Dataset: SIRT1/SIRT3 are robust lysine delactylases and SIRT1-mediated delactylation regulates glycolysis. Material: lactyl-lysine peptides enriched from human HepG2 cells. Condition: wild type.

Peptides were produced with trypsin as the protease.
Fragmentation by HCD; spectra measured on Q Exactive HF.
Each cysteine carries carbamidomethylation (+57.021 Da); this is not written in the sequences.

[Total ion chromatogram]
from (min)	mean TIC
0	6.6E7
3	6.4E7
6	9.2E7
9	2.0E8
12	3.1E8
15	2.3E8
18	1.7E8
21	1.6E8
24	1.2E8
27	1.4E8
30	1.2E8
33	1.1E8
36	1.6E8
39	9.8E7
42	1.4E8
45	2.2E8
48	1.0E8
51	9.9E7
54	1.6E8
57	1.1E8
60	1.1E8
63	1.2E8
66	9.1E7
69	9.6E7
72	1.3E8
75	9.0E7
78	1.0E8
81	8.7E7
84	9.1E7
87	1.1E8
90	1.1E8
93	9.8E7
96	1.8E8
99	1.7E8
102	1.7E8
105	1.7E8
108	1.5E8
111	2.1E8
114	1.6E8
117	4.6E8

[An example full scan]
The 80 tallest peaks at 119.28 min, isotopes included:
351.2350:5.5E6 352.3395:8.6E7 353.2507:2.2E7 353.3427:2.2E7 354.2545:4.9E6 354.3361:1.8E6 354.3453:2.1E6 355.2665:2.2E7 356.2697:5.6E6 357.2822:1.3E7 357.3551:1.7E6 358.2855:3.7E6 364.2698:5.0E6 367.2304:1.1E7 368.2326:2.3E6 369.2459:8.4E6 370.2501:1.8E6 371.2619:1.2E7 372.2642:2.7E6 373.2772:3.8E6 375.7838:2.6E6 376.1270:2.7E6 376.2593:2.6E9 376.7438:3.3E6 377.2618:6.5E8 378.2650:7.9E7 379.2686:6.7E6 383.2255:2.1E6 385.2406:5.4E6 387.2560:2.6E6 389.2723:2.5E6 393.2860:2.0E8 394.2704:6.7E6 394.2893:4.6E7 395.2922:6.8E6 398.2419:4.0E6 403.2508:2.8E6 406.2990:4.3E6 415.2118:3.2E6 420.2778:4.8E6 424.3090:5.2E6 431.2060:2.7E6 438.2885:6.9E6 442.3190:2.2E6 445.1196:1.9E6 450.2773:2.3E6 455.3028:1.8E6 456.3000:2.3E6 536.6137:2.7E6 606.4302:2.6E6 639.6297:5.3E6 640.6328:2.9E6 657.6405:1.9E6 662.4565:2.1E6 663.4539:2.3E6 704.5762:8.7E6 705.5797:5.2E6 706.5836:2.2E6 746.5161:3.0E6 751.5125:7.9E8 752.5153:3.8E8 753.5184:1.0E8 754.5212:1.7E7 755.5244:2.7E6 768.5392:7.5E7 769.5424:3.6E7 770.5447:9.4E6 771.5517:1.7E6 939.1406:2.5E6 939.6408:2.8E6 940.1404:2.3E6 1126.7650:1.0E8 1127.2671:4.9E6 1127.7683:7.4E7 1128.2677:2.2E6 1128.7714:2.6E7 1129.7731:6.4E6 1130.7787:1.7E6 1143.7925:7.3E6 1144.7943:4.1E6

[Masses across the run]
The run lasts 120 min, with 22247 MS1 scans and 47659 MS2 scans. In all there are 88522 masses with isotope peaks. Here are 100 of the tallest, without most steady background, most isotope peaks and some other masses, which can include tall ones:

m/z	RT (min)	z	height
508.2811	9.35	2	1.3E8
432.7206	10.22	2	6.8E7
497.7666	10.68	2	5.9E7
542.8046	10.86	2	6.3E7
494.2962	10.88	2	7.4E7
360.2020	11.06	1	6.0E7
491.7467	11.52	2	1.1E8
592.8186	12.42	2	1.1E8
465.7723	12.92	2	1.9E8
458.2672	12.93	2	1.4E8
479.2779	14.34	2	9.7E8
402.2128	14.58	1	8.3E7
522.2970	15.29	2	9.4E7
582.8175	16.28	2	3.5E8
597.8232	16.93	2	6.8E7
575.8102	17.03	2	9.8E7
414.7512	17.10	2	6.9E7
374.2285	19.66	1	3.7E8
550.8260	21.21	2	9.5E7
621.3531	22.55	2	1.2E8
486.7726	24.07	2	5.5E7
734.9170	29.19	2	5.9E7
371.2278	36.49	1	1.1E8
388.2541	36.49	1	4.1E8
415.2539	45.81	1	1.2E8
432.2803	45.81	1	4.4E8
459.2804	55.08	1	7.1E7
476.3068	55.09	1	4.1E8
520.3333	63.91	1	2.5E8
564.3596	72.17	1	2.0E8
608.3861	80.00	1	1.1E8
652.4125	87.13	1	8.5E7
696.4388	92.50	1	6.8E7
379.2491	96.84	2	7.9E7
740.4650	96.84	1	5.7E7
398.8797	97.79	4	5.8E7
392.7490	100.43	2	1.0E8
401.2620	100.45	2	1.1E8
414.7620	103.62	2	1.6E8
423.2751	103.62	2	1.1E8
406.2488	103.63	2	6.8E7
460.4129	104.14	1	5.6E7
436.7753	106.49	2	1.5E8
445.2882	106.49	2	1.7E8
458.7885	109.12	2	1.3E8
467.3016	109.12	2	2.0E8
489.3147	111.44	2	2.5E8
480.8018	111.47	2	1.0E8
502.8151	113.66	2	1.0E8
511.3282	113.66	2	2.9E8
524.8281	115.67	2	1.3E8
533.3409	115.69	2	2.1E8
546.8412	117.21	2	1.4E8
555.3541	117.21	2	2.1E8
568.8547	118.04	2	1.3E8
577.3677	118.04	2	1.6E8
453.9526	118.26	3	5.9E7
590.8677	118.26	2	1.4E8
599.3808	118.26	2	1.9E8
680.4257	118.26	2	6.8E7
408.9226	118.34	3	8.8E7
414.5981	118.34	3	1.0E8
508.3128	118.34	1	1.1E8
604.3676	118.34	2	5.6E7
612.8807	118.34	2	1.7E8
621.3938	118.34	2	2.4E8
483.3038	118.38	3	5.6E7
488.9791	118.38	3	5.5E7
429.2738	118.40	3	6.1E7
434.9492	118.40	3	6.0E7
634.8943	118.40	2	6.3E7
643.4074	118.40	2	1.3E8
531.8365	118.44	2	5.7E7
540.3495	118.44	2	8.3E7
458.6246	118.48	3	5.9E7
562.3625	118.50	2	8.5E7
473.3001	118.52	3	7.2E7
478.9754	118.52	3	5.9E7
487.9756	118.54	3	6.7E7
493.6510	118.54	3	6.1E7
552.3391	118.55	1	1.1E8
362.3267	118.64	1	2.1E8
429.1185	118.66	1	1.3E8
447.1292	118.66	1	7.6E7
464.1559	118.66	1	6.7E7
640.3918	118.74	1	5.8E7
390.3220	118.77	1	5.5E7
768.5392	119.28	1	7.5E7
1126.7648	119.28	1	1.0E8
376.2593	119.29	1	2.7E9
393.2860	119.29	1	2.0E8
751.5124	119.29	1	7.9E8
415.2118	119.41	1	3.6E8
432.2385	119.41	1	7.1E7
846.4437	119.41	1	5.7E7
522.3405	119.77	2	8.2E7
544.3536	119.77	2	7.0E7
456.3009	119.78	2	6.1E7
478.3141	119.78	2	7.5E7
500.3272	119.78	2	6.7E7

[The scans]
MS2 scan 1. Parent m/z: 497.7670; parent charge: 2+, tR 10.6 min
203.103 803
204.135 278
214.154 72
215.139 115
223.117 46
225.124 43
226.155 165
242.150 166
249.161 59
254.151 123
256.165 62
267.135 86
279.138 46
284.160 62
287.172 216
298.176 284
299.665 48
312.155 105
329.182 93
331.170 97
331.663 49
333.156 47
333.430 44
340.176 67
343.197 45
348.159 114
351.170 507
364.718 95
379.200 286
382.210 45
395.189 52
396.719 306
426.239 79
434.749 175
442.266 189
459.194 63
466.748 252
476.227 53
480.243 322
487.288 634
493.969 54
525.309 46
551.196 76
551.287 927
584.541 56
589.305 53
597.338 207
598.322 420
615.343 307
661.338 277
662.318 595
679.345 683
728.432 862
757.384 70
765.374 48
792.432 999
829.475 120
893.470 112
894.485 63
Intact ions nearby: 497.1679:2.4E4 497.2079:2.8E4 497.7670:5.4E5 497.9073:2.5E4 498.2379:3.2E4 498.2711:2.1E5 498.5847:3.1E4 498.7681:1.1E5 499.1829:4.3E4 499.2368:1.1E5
Fragment annotation: 204.135 is y2, 351.170 is y3, 551.287 is y4, 679.345 is y5, 340.176 is y5^2+, 792.432 is y6, 396.719 is y6^2+, 893.470 is y7, 203.103 is b2, 287.172 is y3-CH4SO, 487.288 is y4-CH4SO, 615.343 is y5-CH4SO, 662.318 is y5-NH3, 331.663 is y5-NH3^2+, 728.432 is y6-CH4SO, 364.718 is y6-CH4SO^2+, 829.475 is y7-CH4SO, 298.176 is b3-H2O, 426.239 is b4-H2O, 214.154 is int LQ-CO, 215.139 is int TL, 242.150 is int LQ, 329.182 is int QK[+72.0211], 343.197 is int TLQ, 348.159 is int K[+72.0211]M[+15.9949], 442.266 is int LQK[+72.0211], 589.305 is int LQK[+72.0211]M[+15.9949]
Top candidate: TTLQK[+72.0211]M[+15.9949]GK, 75%
Protein: Chromobox protein homolog 3 (CBX3, Q13185), if the peptide is right

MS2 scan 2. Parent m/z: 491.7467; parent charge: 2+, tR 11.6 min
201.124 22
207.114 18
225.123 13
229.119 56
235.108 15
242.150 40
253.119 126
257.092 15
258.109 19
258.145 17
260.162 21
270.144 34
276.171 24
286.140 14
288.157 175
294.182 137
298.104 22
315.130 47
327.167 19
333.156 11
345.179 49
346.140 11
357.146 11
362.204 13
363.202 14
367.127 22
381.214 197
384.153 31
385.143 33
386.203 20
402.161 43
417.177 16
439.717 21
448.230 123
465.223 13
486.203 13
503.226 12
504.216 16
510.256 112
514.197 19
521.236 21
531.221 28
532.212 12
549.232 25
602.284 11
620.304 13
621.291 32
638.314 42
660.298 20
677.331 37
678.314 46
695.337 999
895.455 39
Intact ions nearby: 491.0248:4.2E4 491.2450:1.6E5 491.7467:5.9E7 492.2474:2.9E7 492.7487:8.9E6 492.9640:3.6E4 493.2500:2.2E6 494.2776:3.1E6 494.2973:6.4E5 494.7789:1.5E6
Fragment annotation: 294.182 is y2, 381.214 is y3, 510.256 is y4, 638.314 is y5, 695.337 is y6, 895.455 is y7, 448.230 is y7^2+, 288.157 is b2, 345.179 is b3, 602.284 is b5, 276.171 is y2-H2O, 363.202 is y3-H2O, 620.304 is y5-H2O, 621.291 is y5-NH3, 677.331 is y6-H2O, 678.314 is y6-NH3, 439.717 is y7-NH3^2+, 270.144 is b2-H2O, 327.167 is b3-H2O, 260.162 is a2, 207.114 is int SF-CO, 235.108 is int SF, 258.109 is int QE, 258.145 is int K[+72.0211]G, 315.130 is int GQE, 386.203 is int K[+72.0211]GQ, 402.161 is int GQES
Top candidate: SK[+72.0211]GQESFK, 90%
Protein: Nucleophosmin (NPM1, P06748)

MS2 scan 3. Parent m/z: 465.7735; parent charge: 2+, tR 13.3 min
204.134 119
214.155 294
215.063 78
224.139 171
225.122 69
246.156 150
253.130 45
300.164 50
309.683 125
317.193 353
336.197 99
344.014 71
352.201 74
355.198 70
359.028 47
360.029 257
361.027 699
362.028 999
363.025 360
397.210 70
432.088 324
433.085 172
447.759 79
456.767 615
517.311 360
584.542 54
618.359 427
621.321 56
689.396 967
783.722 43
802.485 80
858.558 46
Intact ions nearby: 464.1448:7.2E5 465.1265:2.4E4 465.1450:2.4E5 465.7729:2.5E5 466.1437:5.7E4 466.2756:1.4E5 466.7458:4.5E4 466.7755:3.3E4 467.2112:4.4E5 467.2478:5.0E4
Fragment annotation: 246.156 is y2, 317.193 is y3, 517.311 is y4, 618.359 is y5, 309.683 is y5^2+, 689.396 is y6, 802.485 is y7, 300.164 is y3-NH3, 336.197 is y6-H2O^2+, 224.139 is b2-H2O, 225.122 is b2-NH3, 397.210 is b4-NH3, 214.155 is a2, 456.767 is precursor-H2O^2+
Top candidate: QLATK[+72.0211]AAR, 75%
Protein: Histone H3.3 (H3-3A, P84243) (or a close relative), if the peptide is right

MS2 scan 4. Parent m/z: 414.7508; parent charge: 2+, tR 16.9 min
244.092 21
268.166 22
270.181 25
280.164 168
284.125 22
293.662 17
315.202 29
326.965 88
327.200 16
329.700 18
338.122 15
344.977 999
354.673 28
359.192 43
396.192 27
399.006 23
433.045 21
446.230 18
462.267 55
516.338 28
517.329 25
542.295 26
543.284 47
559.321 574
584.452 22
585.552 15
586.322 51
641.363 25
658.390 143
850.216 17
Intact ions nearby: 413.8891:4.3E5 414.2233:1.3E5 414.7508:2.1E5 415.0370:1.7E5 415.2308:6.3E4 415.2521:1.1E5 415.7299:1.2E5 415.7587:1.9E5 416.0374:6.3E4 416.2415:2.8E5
Fragment annotation: 462.267 is y3, 559.321 is y4, 280.164 is y4^2+, 658.390 is y5, 329.700 is y5^2+, 270.181 is b3, 542.295 is y4-NH3, 641.363 is y5-NH3
Top candidate: AVVPSK[+72.0211]R, 85%
Protein: Heterogeneous nuclear ribonucleoproteins C1/C2 (HNRNPC, P07910) (or a close relative)

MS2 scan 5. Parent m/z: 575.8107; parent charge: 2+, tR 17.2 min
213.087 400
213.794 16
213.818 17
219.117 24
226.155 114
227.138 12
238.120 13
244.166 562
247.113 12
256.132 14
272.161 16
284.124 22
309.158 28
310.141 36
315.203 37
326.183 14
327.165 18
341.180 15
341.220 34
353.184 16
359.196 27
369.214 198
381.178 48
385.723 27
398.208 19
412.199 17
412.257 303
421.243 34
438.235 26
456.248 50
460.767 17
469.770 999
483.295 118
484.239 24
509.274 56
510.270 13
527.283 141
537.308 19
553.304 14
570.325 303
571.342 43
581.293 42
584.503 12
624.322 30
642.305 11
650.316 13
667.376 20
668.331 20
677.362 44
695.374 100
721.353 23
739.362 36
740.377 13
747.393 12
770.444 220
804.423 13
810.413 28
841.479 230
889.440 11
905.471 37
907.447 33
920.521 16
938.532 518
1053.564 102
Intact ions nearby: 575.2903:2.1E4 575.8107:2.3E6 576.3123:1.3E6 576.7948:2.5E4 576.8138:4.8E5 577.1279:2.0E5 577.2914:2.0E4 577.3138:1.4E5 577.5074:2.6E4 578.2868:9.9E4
Fragment annotation: 244.166 is y2, 315.203 is y3, 412.257 is y4, 483.295 is y5, 570.325 is y6, 770.444 is y7, 385.723 is y7^2+, 841.479 is y8, 421.243 is y8^2+, 938.532 is y9, 469.770 is y9^2+, 1053.564 is y10, 527.283 is y10^2+, 213.087 is b2, 310.141 is b3, 381.178 is b4, 581.293 is b5, 668.331 is b6, 739.362 is b7, 907.447 is b9, 226.155 is y2-H2O, 227.138 is y2-NH3, 553.304 is y6-NH3, 920.521 is y9-H2O, 460.767 is y9-H2O^2+, 650.316 is b6-H2O, 721.353 is b7-H2O, 889.440 is b9-H2O, 353.184 is a4, 238.120 is int SAP-H2O, 256.132 is int SAP, 272.161 is int AK[+72.0211], 284.124 is int DPA, 327.165 is int SAPA, 341.180 is int AK[+72.0211]S-H2O, 359.196 is int AK[+72.0211]S, 369.214 is int PAK[+72.0211], 456.248 is int PAK[+72.0211]S, 484.239 is int DPAK[+72.0211]
Top candidate: PDPAK[+72.0211]SAPAPK, 90%
Protein: Histone H2B type 1-H (H2BC9, Q93079) (or a close relative)

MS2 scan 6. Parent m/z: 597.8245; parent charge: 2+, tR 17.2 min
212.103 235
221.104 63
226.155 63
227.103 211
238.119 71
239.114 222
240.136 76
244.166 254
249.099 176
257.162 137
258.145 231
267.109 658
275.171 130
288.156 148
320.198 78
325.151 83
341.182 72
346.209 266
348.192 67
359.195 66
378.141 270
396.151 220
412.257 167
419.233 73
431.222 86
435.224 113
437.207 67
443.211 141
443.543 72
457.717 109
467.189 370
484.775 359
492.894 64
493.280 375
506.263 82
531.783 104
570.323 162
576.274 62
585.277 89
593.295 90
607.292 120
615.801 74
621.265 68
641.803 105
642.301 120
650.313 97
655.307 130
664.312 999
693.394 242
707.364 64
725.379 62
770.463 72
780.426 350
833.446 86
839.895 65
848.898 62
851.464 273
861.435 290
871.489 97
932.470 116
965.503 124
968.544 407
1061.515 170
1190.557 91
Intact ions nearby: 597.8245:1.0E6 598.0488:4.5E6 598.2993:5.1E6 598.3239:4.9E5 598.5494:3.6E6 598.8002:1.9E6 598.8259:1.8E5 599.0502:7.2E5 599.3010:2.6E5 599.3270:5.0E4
Fragment annotation: 244.166 is y2, 412.257 is y4, 570.323 is y6, 871.489 is y8, 968.544 is y9, 484.775 is y9^2+, 227.103 is b2, 226.155 is y2-H2O
Top candidate: PEPTK[+72.0211]SAPAPK, 85%
Protein: Histone H2B type 1-D (H2BC5, P58876)

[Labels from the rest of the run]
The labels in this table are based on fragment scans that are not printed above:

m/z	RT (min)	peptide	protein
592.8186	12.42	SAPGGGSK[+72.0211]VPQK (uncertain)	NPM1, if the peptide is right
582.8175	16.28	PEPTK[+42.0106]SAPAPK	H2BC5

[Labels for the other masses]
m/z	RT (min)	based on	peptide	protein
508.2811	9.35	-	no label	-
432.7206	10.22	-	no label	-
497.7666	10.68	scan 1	TTLQK[+72.0211]M[+15.9949]GK (uncertain)	CBX3, if the peptide is right
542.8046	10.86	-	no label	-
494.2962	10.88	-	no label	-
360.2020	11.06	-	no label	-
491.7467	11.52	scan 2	SK[+72.0211]GQESFK	NPM1
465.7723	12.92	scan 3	QLATK[+72.0211]AAR (uncertain)	H3-3A (or a close relative), if the peptide is right
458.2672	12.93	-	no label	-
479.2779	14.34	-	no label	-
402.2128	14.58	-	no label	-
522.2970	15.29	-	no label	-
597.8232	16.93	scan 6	PEPTK[+72.0211]SAPAPK	H2BC5
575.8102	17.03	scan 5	PDPAK[+72.0211]SAPAPK	H2BC9 (or a close relative)
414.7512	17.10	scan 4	AVVPSK[+72.0211]R	HNRNPC (or a close relative)
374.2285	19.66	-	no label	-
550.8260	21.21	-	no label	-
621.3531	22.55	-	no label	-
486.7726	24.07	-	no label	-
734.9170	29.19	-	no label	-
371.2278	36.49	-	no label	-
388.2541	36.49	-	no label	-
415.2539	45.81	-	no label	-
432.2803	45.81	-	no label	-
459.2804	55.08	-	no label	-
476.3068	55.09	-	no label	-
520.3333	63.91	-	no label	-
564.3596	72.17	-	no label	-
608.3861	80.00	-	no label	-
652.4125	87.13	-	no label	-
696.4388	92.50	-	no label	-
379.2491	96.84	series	likely an ethoxylated polymer, in a series with steps of C2H4O	-
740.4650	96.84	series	likely an ethoxylated polymer, in a series with steps of C2H4O	-
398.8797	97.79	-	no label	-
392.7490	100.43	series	likely an ethoxylated polymer, in a series with steps of C2H4O	-
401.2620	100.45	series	likely an ethoxylated polymer, in a series with steps of C2H4O	-
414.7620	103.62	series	likely an ethoxylated polymer, in a series with steps of C2H4O	-
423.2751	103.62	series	likely an ethoxylated polymer, in a series with steps of C2H4O	-
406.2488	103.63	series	likely an ethoxylated polymer, in a series with steps of C2H4O	-
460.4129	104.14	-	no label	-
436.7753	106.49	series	likely an ethoxylated polymer, in a series with steps of C2H4O	-
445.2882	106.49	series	likely an ethoxylated polymer, in a series with steps of C2H4O	-
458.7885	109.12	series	likely an ethoxylated polymer, in a series with steps of C2H4O	-
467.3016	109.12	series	likely an ethoxylated polymer, in a series with steps of C2H4O	-
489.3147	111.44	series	likely an ethoxylated polymer, in a series with steps of C2H4O	-
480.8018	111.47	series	likely an ethoxylated polymer, in a series with steps of C2H4O	-
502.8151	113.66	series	likely an ethoxylated polymer, in a series with steps of C2H4O	-
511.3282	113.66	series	likely an ethoxylated polymer, in a series with steps of C2H4O	-
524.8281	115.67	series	likely an ethoxylated polymer, in a series with steps of C2H4O	-
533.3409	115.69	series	likely an ethoxylated polymer, in a series with steps of C2H4O	-
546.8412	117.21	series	likely an ethoxylated polymer, in a series with steps of C2H4O	-
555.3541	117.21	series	likely an ethoxylated polymer, in a series with steps of C2H4O	-
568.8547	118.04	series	likely an ethoxylated polymer, in a series with steps of C2H4O	-
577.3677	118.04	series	likely an ethoxylated polymer, in a series with steps of C2H4O	-
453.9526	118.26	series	likely an ethoxylated polymer, in a series with steps of C2H4O	-
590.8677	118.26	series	likely an ethoxylated polymer, in a series with steps of C2H4O	-
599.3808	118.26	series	likely an ethoxylated polymer, in a series with steps of C2H4O	-
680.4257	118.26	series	likely an ethoxylated polymer, in a series with steps of C2H4O	-
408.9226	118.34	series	likely an ethoxylated polymer, in a series with steps of C2H4O	-
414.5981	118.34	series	likely an ethoxylated polymer, in a series with steps of C2H4O	-
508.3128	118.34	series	likely an ethoxylated polymer, in a series with steps of C2H4O	-
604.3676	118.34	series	likely an ethoxylated polymer, in a series with steps of C2H4O	-
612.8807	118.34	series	likely an ethoxylated polymer, in a series with steps of C2H4O	-
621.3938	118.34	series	likely an ethoxylated polymer, in a series with steps of C2H4O	-
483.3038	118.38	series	likely an ethoxylated polymer, in a series with steps of C2H4O	-
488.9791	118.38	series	likely an ethoxylated polymer, in a series with steps of C2H4O	-
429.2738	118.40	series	likely an ethoxylated polymer, in a series with steps of C2H4O	-
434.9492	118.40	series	likely an ethoxylated polymer, in a series with steps of C2H4O	-
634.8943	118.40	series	likely an ethoxylated polymer, in a series with steps of C2H4O	-
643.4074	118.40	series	likely an ethoxylated polymer, in a series with steps of C2H4O	-
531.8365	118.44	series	likely an ethoxylated polymer, in a series with steps of C2H4O	-
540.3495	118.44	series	likely an ethoxylated polymer, in a series with steps of C2H4O	-
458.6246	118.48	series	likely an ethoxylated polymer, in a series with steps of C2H4O	-
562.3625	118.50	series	likely an ethoxylated polymer, in a series with steps of C2H4O	-
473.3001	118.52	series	likely an ethoxylated polymer, in a series with steps of C2H4O	-
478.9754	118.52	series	likely an ethoxylated polymer, in a series with steps of C2H4O	-
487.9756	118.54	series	likely an ethoxylated polymer, in a series with steps of C2H4O	-
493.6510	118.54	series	likely an ethoxylated polymer, in a series with steps of C2H4O	-
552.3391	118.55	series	likely an ethoxylated polymer, in a series with steps of C2H4O	-
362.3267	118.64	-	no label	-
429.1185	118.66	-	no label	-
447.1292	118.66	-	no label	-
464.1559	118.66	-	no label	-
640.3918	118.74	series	likely an ethoxylated polymer, in a series with steps of C2H4O	-
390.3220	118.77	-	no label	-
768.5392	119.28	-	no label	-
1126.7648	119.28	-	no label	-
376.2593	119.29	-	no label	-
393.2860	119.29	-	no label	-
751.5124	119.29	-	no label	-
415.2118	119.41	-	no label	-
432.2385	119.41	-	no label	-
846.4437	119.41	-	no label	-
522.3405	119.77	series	likely an ethoxylated polymer, in a series with steps of C2H4O	-
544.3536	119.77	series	likely an ethoxylated polymer, in a series with steps of C2H4O	-
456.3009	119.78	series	likely an ethoxylated polymer, in a series with steps of C2H4O	-
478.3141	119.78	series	likely an ethoxylated polymer, in a series with steps of C2H4O	-
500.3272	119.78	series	likely an ethoxylated polymer, in a series with steps of C2H4O	-

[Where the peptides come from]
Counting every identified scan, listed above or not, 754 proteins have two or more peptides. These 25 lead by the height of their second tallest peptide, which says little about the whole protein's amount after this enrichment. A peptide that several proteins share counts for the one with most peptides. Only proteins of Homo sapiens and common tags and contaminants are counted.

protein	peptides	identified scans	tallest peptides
Nucleophosmin (NPM1, P06748)	16	22	1.1E8 1.1E8 3.6E7
Nucleolin (NCL, P19338)	21	24	3.0E7 3.0E7 2.5E7
Activated RNA polymerase II transcriptional coactivator p15 (SUB1, P53999)	5	7	2.5E7 1.7E7 2.2E6
Histone H2B type 1-D (H2BC5, P58876)	8	15	3.5E8 1.1E7 6.1E6
Histone H3.3 (H3-3A, P84243) (or a close relative)	4	9	1.9E8 9.9E6 1.3E6
Nucleolar and coiled-body phosphoprotein 1 (NOLC1, Q14978)	31	39	1.5E7 9.7E6 7.7E6
Actin, cytoplasmic 2 (ACTG1, P63261)	15	24	2.1E7 9.2E6 8.2E6
Histone H2AX (H2AX, P16104) (or a close relative)	4	8	8.5E6 8.3E6 3.0E6
Nuclear ubiquitous casein and cyclin-dependent kinase substrate 1 (NUCKS1, Q9H1E3)	3	3	1.3E7 7.8E6 9.6E5
Probable ATP-dependent RNA helicase DDX46 (DDX46, Q7L014)	7	7	7.7E6 7.0E6 4.1E6
Keratin, type II cytoskeletal 8 (KRT8, P05787)	15	18	9.8E6 6.1E6 2.1E6
Chromodomain-helicase-DNA-binding protein 4 (CHD4, Q14839)	7	8	8.5E6 6.0E6 5.2E6
Neuroblast differentiation-associated protein AHNAK (AHNAK, Q09666)	80	84	6.4E6 5.9E6 1.7E6
Bromodomain-containing protein 4 (BRD4, O60885)	7	8	7.6E6 5.9E6 1.8E6
Histone H4 (H4C1, P62805)	8	30	2.1E7 5.7E6 5.3E6
Thyroid hormone receptor-associated protein 3 (THRAP3, Q9Y2W1)	14	17	5.9E6 5.7E6 3.1E6
General transcription factor IIF subunit 1 (GTF2F1, P35269)	5	5	5.9E6 5.6E6 3.7E6
Large ribosomal subunit protein eL14 (RPL14, P50914)	9	9	6.9E6 5.2E6 1.9E6
Large ribosomal subunit protein uL18 (RPL5, P46777)	2	3	6.8E6 5.0E6
Metastasis-associated protein MTA2 (MTA2, O94776)	9	10	8.5E6 4.8E6 3.2E6
Cysteine and glycine-rich protein 1 (CSRP1, P21291)	5	8	3.5E7 4.6E6 2.3E5
PEST proteolytic signal-containing nuclear protein (PCNP, Q8WW12)	6	7	1.4E7 4.2E6 3.4E6
Histone deacetylase 1 (HDAC1, Q13547)	5	6	7.6E6 4.2E6 2.2E6
Treacle protein (TCOF1, Q13428)	18	19	5.8E6 3.8E6 2.2E6
DNA-dependent protein kinase catalytic subunit (PRKDC, P78527)	8	13	1.1E7 3.5E6 6.0E5

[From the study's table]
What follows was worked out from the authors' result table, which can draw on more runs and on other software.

## Lysine lactylation sites in human HepG2 cells lacking SIRT1 or SIRT3

Lysine lactylation is a protein modification that adds a lactyl group to lysine. It is derived from lactate, which cells produce in large amounts during glycolysis. The sirtuins SIRT1 (mainly nuclear) and SIRT3 (mainly mitochondrial) are NAD+-dependent enzymes known to remove acyl groups from lysines. Here, lactylated peptides were enriched with a pan anti-lactyl-lysine antibody from digests of control, SIRT1 knockout and SIRT3 knockout HepG2 liver cancer cells.

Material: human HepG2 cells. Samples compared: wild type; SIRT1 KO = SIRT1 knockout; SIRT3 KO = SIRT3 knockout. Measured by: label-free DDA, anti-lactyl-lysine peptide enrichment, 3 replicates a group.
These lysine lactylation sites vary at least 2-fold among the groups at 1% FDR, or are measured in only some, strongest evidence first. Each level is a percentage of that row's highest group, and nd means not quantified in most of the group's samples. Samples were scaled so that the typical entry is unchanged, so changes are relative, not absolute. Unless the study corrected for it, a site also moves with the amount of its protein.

| gene name | site | protein id | protein | wild type | SIRT1 KO | SIRT3 KO |
| --- | --- | --- | --- | --- | --- | --- |
| RBM10 | K881 | P98175 | RNA-binding protein 10 | 5 | 100 | 7 |
| MTA1 | K626 | Q13330 | Metastasis-associated protein MTA1 | nd | 100 | 4 |
| MKI67 | K1153 | P46013 | Proliferation marker protein Ki-67 | 6 | 100 | 6 |
| MORC2 | K683 | Q9Y6X9 | ATPase MORC2 | nd | 100 | 6 |
| CDC73 | K243 | Q6P1J9 | Parafibromin | nd | 100 | 7 |
| PAF1 | K133 | Q8N7H5 | RNA polymerase II-associated factor 1 homolog | nd | 100 | 4 |
| MKI67 | K1883 | P46013 | Proliferation marker protein Ki-67 | nd | 100 | 6 |
| HTATSF1 | K239 | O43719 | 17S U2 SnRNP complex component HTATSF1 | 10 | 100 | 12 |
| WIZ | K1372 | O95785 | Protein Wiz | nd | 100 | 7 |
| ZC3H11A | K442 | O75152 | Zinc finger CCCH domain-containing protein 11A | 13 | 100 | 11 |
| TCEA1 | K242 | P23193 | Transcription elongation factor A protein 1 | 12 | 100 | 13 |
| NELFE | K130 | P18615 | Negative elongation factor E | 13 | 100 | 16 |
| PPHLN1 | K109 | Q8NEY8 | Periphilin-1 | 10 | 100 | 12 |
| MKI67 | K1517 | P46013 | Proliferation marker protein Ki-67 | nd | 100 | 4 |
| CGGBP1 | K16 | Q9UFW8 | CGG triplet repeat-binding protein 1 | 13 | 100 | 17 |
| VWA5A | K630 | O00534 | von Willebrand factor A domain-containing protein 5A | nd | 100 | 10 |
| MKI67 | K1761 | P46013 | Proliferation marker protein Ki-67 | 12 | 100 | 15 |
| TMPO | K281 | P42166 | Lamina-associated polypeptide 2, isoform alpha | nd | 100 | 14 |
| MRE11 | K609 | P49959 | Double-strand break repair protein MRE11 | nd | 100 | 11 |
| GTF3C5 | K354 | Q9Y5Q8 | General transcription factor 3C polypeptide 5 | nd | 100 | 11 |
| PHF3 | K858 | Q92576 | PHD finger protein 3 | nd | 100 | 8 |
| RBM10 | K670 | P98175 | RNA-binding protein 10 | 13 | 100 | 23 |
| NELFA | K276 | Q9H3P2 | Negative elongation factor A | nd | 100 | 11 |
| SCAF11 | K1152 | Q99590 | Protein SCAF11 | nd | 100 | 13 |
| PCNP | K152 | Q8WW12 | PEST proteolytic signal-containing nuclear protein | 15 | 100 | 20 |
| KNOP1 | K407 | Q1ED39 | Lysine-rich nucleolar protein 1 | nd | 100 | 12 |
| TKT | K283 | P29401 | Transketolase | 12 | 100 | 20 |
| RTF1 | K555 | Q92541 | RNA polymerase-associated protein RTF1 homolog | 13 | 100 | 15 |
| SMARCA4 | K437 | P51532 | SWI/SNF-related matrix-associated actin-dependent regulator of chromatin subfamily A member 4 | 13 | 100 | 16 |
| PRCC | K454 | Q92733 | Proline-rich protein PRCC | nd | 100 | 10 |
| STMN1 | K29 | P16949 | Stathmin | nd | 100 | 15 |
| TRIR | K128 | Q9BQ61 | Telomerase RNA component interacting RNase | 15 | 100 | 20 |
| MKI67 | K2245 | P46013 | Proliferation marker protein Ki-67 | nd | 100 | 15 |
| PPP1R10 | K224 | Q96QC0 | Serine/threonine-protein phosphatase 1 regulatory subunit 10 | nd | 100 | 15 |
| GTF3C4 | K123 | Q9UKN8 | General transcription factor 3C polypeptide 4 | nd | 100 | 14 |
| WBP11 | K572 | Q9Y2W2 | WW domain-binding protein 11 | 17 | 100 | 18 |
| GTF2I | K343 | P78347 | General transcription factor II-I | nd | 100 | 17 |
| IFI16 | K128 | Q16666 | Gamma-interferon-inducible protein 16 | 100 | 23 | 44 |
| SF3B1 | K6 | O75533 | Splicing factor 3B subunit 1 | 20 | 100 | 35 |
| NCBP2 | K7 | P52298 | Nuclear cap-binding protein subunit 2 | nd | 100 | 15 |
| PCNP | K96 | Q8WW12 | PEST proteolytic signal-containing nuclear protein | nd | 100 | 20 |
| MORC2 | K652 | Q9Y6X9 | ATPase MORC2 | 22 | 100 | 29 |
| BCLAF1 | K845 | Q9NYF8 | Bcl-2-associated transcription factor 1 | 18 | 100 | 17 |
| WAPL | K27 | Q7Z5K2 | Wings apart-like protein homolog | 19 | 100 | 30 |
| DNAJC17 | K161 | Q9NVM6 | DnaJ homolog subfamily C member 17 | nd | 100 | 18 |
| THRAP3 | K879 | Q9Y2W1 | Thyroid hormone receptor-associated protein 3 | 26 | 100 | 28 |
| SLBP | K98 | Q14493 | Histone RNA hairpin-binding protein | nd | 100 | 18 |
| TMPO | K358 | P42166 | Lamina-associated polypeptide 2, isoform alpha | nd | 100 | 21 |
| HCFC1 | K665 | P51610 | Host cell factor 1 | nd | 100 | 17 |
| NCOR1 | K1404 | O75376 | Nuclear receptor corepressor 1 | 23 | 100 | 41 |
| C9orf78 | K185 | Q9NZ63 | Splicing factor C9orf78 | 26 | 100 | 40 |
| DHX38 | K1203 | Q92620 | Pre-mRNA-splicing factor ATP-dependent RNA helicase PRP16 | 28 | 100 | 39 |
| RNF169 | K408 | Q8NCN4 | E3 ubiquitin-protein ligase RNF169 | nd | 100 | 22 |
| RBM39 | K103 | Q14498 | RNA-binding protein 39 | 23 | 100 | nd |
| HNRNPUL1 | K172 | Q9BUJ2 | Heterogeneous nuclear ribonucleoprotein U-like protein 1 | 25 | 100 | 32 |
| NELFE | K82 | P18615 | Negative elongation factor E | 29 | 100 | 34 |
| NSUN2 | K28 | Q08J23 | RNA cytosine C(5)-methyltransferase NSUN2 | nd | 100 | 26 |
| NONO | K243 | Q15233 | Non-POU domain-containing octamer-binding protein | 100 | 25 | nd |
| PRCC | K443 | Q92733 | Proline-rich protein PRCC | 25 | 100 | 19 |
| SPEN | K2680 | Q96T58 | Msx2-interacting protein | nd | 100 | 20 |
| MKI67 | K1217 | P46013 | Proliferation marker protein Ki-67 | 23 | 100 | nd |
| TOPBP1 | K789 | Q92547 | DNA topoisomerase 2-binding protein 1 | 31 | 100 | 41 |
| MKI67 | K1825 | P46013 | Proliferation marker protein Ki-67 | 25 | 100 | 27 |
| TMPO | K269 | P42166 | Lamina-associated polypeptide 2, isoform alpha | 28 | 100 | 39 |
| NAP1L4 | K140 | Q99733 | Nucleosome assembly protein 1-like 4 | 33 | 100 | 52 |
| SRRM2 | K51 | Q9UQ35 | Serine/arginine repetitive matrix protein 2 | 27 | 100 | 34 |
| DDX5 | K523 | P17844 | Probable ATP-dependent RNA helicase DDX5 | nd | 100 | 28 |
| ZMAT2 | K15 | Q96NC0 | Zinc finger matrin-type protein 2 | 23 | 100 | 27 |
| KMT2D | K4470 | O14686 | Histone-lysine N-methyltransferase 2D | nd | 100 | 25 |
| ELAC2 | K811 | Q9BQ52 | Zinc phosphodiesterase ELAC protein 2 | nd | 100 | 25 |
| C9orf78 | K272 | Q9NZ63 | Splicing factor C9orf78 | nd | 100 | 22 |
| RTF2 | K266 | Q9BY42 | Replication termination factor 2 | nd | 100 | 28 |
| TXNRD1 | K138 | Q16881 | Thioredoxin reductase 1, cytoplasmic | nd | 100 | 25 |
| ZNF609 | K1291 | O15014 | Zinc finger protein 609 | nd | 100 | 28 |
| ANLN | K143 | Q9NQW6 | Anillin | 35 | 100 | 48 |
| SPEN | K1327 | Q96T58 | Msx2-interacting protein | nd | 100 | 27 |
| TRMT1 | K570 | Q9NXH9 | tRNA (guanine(26)-N(2))-dimethyltransferase | nd | 100 | 23 |
| BAZ2A | K1194 | Q9UIF9 | Bromodomain adjacent to zinc finger domain protein 2A | 87 | 27 | 100 |
| BAG2 | K200 | O95816 | BAG family molecular chaperone regulator 2 | 36 | 100 | 43 |
| MAP2K6 | K17 | P52564 | Dual specificity mitogen-activated protein kinase kinase 6 | nd | 100 | 24 |
| LIG1 | K226 | P18858 | DNA ligase 1 | 28 | 100 | 39 |
| POLD3 | K248 | Q15054 | DNA polymerase delta subunit 3 | nd | 100 | 25 |
| PHF3 | K850 | Q92576 | PHD finger protein 3 | 36 | 100 | 26 |
| TOPBP1 | K1506 | Q92547 | DNA topoisomerase 2-binding protein 1 | nd | 100 | 30 |
| TRMT1 | K588 | Q9NXH9 | tRNA (guanine(26)-N(2))-dimethyltransferase | 43 | 100 | 30 |
| INO80 | K1451 | Q9ULG1 | Chromatin-remodeling ATPase INO80 | nd | 100 | 30 |
| FAM50A | K32 | Q14320 | Protein FAM50A | nd | 100 | 27 |
| NIFK | K38 | Q9BYG3 | MKI67 FHA domain-interacting nucleolar phosphoprotein | 33 | 100 | 39 |
| ESS2 | K34 | Q96DF8 | Splicing factor ESS-2 homolog | 31 | 100 | 40 |
| ZBTB21 | K146 | Q9ULJ3 | Zinc finger and BTB domain-containing protein 21 | 34 | 100 | 50 |
| TRIM29 | K509 | Q14134 | Tripartite motif-containing protein 29 | 33 | 100 | nd |
| SCAF11 | K1354 | Q99590 | Protein SCAF11 | 35 | 100 | 44 |
| TRIM29 | K495 | Q14134 | Tripartite motif-containing protein 29 | 34 | 100 | 43 |
| MKI67 | K1208 | P46013 | Proliferation marker protein Ki-67 | 31 | 100 | 31 |
| RP9 | K129 | Q8TA86 | Retinitis pigmentosa 9 protein | nd | 100 | 25 |
| WAPL | K303 | Q7Z5K2 | Wings apart-like protein homolog | 44 | 100 | 35 |
| LMO7 | K794 | Q8WWI1 | LIM domain only protein 7 | 36 | 100 | 44 |
| EXOSC10 | K835 | Q01780 | Exosome complex component 10 | nd | 100 | 32 |
| ELOA | K425 | Q14241 | Elongin-A | 40 | 100 | 46 |
| SYF2 | K118 | O95926 | Pre-mRNA-splicing factor SYF2 | nd | 100 | 30 |
| MORC2 | K580 | Q9Y6X9 | ATPase MORC2 | 38 | 100 | 41 |
| SORBS2 | K258 | O94875 | Sorbin and SH3 domain-containing protein 2 | 100 | 69 | 30 |
| GATAD2B | K52 | Q8WXI9 | Transcriptional repressor p66-beta | 36 | 100 | 43 |
| WDHD1 | K971 | O75717 | WD repeat and HMG-box DNA-binding protein 1 | nd | 100 | 36 |
| CHAF1B | K477 | Q13112 | Chromatin assembly factor 1 subunit B | nd | 100 | 32 |
| ATXN1 | K346 | P54253 | Ataxin-1 | 100 | 35 | 93 |
| SCML2 | K605 | Q9UQR0 | Sex comb on midleg-like protein 2 | nd | 100 | 31 |
| PCNP | K82 | Q8WW12 | PEST proteolytic signal-containing nuclear protein | 32 | 100 | nd |
| IFI16 | K451 | Q16666 | Gamma-interferon-inducible protein 16 | 100 | 31 | 65 |
| GATAD2B | K73 | Q8WXI9 | Transcriptional repressor p66-beta | nd | 100 | 31 |
| CALD1 | K739 | Q05682 | Caldesmon | 37 | 100 | 46 |
| CHD7 | K2406 | Q9P2D1 | Chromodomain-helicase-DNA-binding protein 7 | nd | 100 | 31 |
| PSMC2 | K116 | P35998 | 26S proteasome regulatory subunit 7 | 35 | 100 | 32 |
| GATAD2A | K585 | Q86YP4 | Transcriptional repressor p66-alpha | nd | 100 | 31 |
| PHF3 | K513 | Q92576 | PHD finger protein 3 | nd | 100 | 31 |
| CBX8 | K230 | Q9HC52 | Chromobox protein homolog 8 | 50 | 100 | 39 |
| KANSL1 | K52 | Q7Z3B3 | KAT8 regulatory NSL complex subunit 1 | nd | 100 | 33 |
| PPP1R10 | K310 | Q96QC0 | Serine/threonine-protein phosphatase 1 regulatory subunit 10 | nd | 100 | 37 |
| PHF23 | K134 | Q9BUL5 | PHD finger protein 23 | 40 | 100 | 46 |
| CBX8 | K82 | Q9HC52 | Chromobox protein homolog 8 | 41 | 100 | 41 |
| ZNF644 | K645 | Q9H582 | Zinc finger protein 644 | nd | 100 | 35 |
| BEND3 | K73 | Q5T5X7 | BEN domain-containing protein 3 | 35 | 100 | 54 |
| NOSIP | K21 | Q9Y314 | Nitric oxide synthase-interacting protein | 39 | 100 | 52 |
| RBM26 | K524 | Q5T8P6 | RNA-binding protein 26 | 34 | 100 | 38 |
| PPP1R10 | K225 | Q96QC0 | Serine/threonine-protein phosphatase 1 regulatory subunit 10 | 42 | 100 | 45 |
| CHAMP1 | K457 | Q96JM3 | Chromosome alignment-maintaining phosphoprotein 1 | 38 | 100 | 36 |
| SMARCD1 | K101 | Q96GM5 | SWI/SNF-related matrix-associated actin-dependent regulator of chromatin subfamily D member 1 | 39 | 100 | 38 |
| TXNRD1 | K150 | Q16881 | Thioredoxin reductase 1, cytoplasmic | 35 | 100 | 45 |
| DDX42 | K25 | Q86XP3 | ATP-dependent RNA helicase DDX42 | 38 | 100 | 36 |
| CUSTOS | K114 | Q96C57 | Protein CUSTOS | nd | 100 | 36 |
| SCAF11 | K1090 | Q99590 | Protein SCAF11 | 39 | 100 | 48 |
| DNAJC17 | K97 | Q9NVM6 | DnaJ homolog subfamily C member 17 | 41 | 100 | 45 |
| TPD52 | K138 | P55327 | Tumor protein D52 | 47 | 100 | 39 |
| CDYL | K185 | Q9Y232 | Chromodomain Y-like protein | nd | 42 | 100 |
| SCML2 | K343 | Q9UQR0 | Sex comb on midleg-like protein 2 | nd | 100 | 39 |
| CDK7 | K342 | P50613 | Cyclin-dependent kinase 7 | 43 | 100 | 48 |
| YAP1 | K342 | P46937 | Transcriptional coactivator YAP1 | 42 | 100 | 65 |
| SART1 | K183 | O43290 | U4/U6.U5 tri-snRNP-associated protein 1 | 44 | 100 | 42 |
| NOSIP | K172 | Q9Y314 | Nitric oxide synthase-interacting protein | nd | 100 | 38 |
| CALD1 | K758 | Q05682 | Caldesmon | nd | 100 | 39 |
| NELFE | K70 | P18615 | Negative elongation factor E | nd | 100 | 40 |
| RSRC2 | K367 | Q7L4I2 | Arginine/serine-rich coiled-coil protein 2 | nd | 100 | 44 |
| DHX38 | K1210 | Q92620 | Pre-mRNA-splicing factor ATP-dependent RNA helicase PRP16 | nd | 100 | 38 |
| EIF4B | K343 | P23588 | Eukaryotic translation initiation factor 4B | 40 | 100 | 52 |
| LENG8 | K489 | Q96PV6 | Leukocyte receptor cluster member 8 | nd | 40 | 100 |
| CCT3 | K21 | P49368 | T-complex protein 1 subunit gamma | nd | 100 | 45 |
| PCNP | K81 | Q8WW12 | PEST proteolytic signal-containing nuclear protein | 44 | 100 | 42 |
| DHX9 | K16 | Q08211 | ATP-dependent RNA helicase A | nd | 100 | 43 |
| SRRM1 | K897 | Q8IYB3 | Serine/arginine repetitive matrix protein 1 | 47 | 100 | 46 |
| KPNA3 | K47 | O00505 | Importin subunit alpha-4 | 100 | 47 | 78 |
| NUP50 | K62 | Q9UKX7 | Nuclear pore complex protein Nup50 | nd | 100 | 41 |
| NOL11 | K386 | Q9H8H0 | Nucleolar protein 11 | 45 | 100 | 44 |
| EP400 | K2970 | Q96L91 | E1A-binding protein p400 | 44 | 100 | 53 |
| CALD1 | K690 | Q05682 | Caldesmon | 43 | 100 | 48 |
| CFDP1 | K54 | Q9UEE9 | Craniofacial development protein 1 | 100 | 49 | 80 |
| WDR74 | K359 | Q6RFH5 | WD repeat-containing protein 74 | 47 | 100 | 45 |
| SF3B6 | K7 | Q9Y3B4 | Splicing factor 3B subunit 6 | 93 | 49 | 100 |
| CHAF1A | K327 | Q13111 | Chromatin assembly factor 1 subunit A | nd | 100 | 49 |
| DDX23 | K196 | Q9BUQ8 | Probable ATP-dependent RNA helicase DDX23 | nd | 100 | 46 |
| SLC27A2 | K572 | O14975 | Long-chain fatty acid transport protein 2 | 44 | 100 | 80 |
| PCLAF | K24 | Q15004 | PCNA-associated factor | 47 | 96 | 100 |
| TCF20 | K1538 | Q9UGU0 | Transcription factor 20 | 100 | 48 | 96 |
| PHC2 | K675 | Q8IXK0 | Polyhomeotic-like protein 2 | 58 | 100 | 50 |
| EFHD2 | K188 | Q96C19 | EF-hand domain-containing protein D2 | 47 | 100 | 59 |
| BAZ1A | K1383 | Q9NRL2 | Bromodomain adjacent to zinc finger domain protein 1A | 49 | 100 | 48 |
| CDYL | K191 | Q9Y232 | Chromodomain Y-like protein | 94 | 46 | 100 |
| NKRF | K234 | O15226 | NF-kappa-B-repressing factor | 47 | 100 | 47 |
| CEBPZ | K142 | Q03701 | CCAAT/enhancer-binding protein zeta | 100 | 49 | 81 |
| SEPTIN9 | K69 | Q9UHD8 | Septin-9 | 47 | 100 | 52 |
| MKI67 | K263 | P46013 | Proliferation marker protein Ki-67 | 47 | 100 | 58 |
| RCOR1 | K285 | Q9UKL0 | REST corepressor 1 | 96 | 48 | 100 |
| API5 | K454 | Q9BZZ5 | Apoptosis inhibitor 5 | nd | 100 | 50 |
| BCL9L | K686 | Q86UU0 | B-cell CLL/lymphoma 9-like protein | nd | 100 | 50 |

The sites that rise with SIRT1 loss lie mostly on nuclear proteins that control transcription and RNA processing. These include several subunits of the PAF1 elongation complex (PAF1, CDC73, RTF1), the negative elongation factor subunits NELFA and NELFE, and multiple sites on Ki-67. This fits SIRT1's nuclear location, whereas fewer sites passed the test as raised in the SIRT3 knockout. Each knockout is a single stable line, and the lactyl mass is shared by carboxyethyl-lysine, so a minority of assignments may reflect that isobaric modification.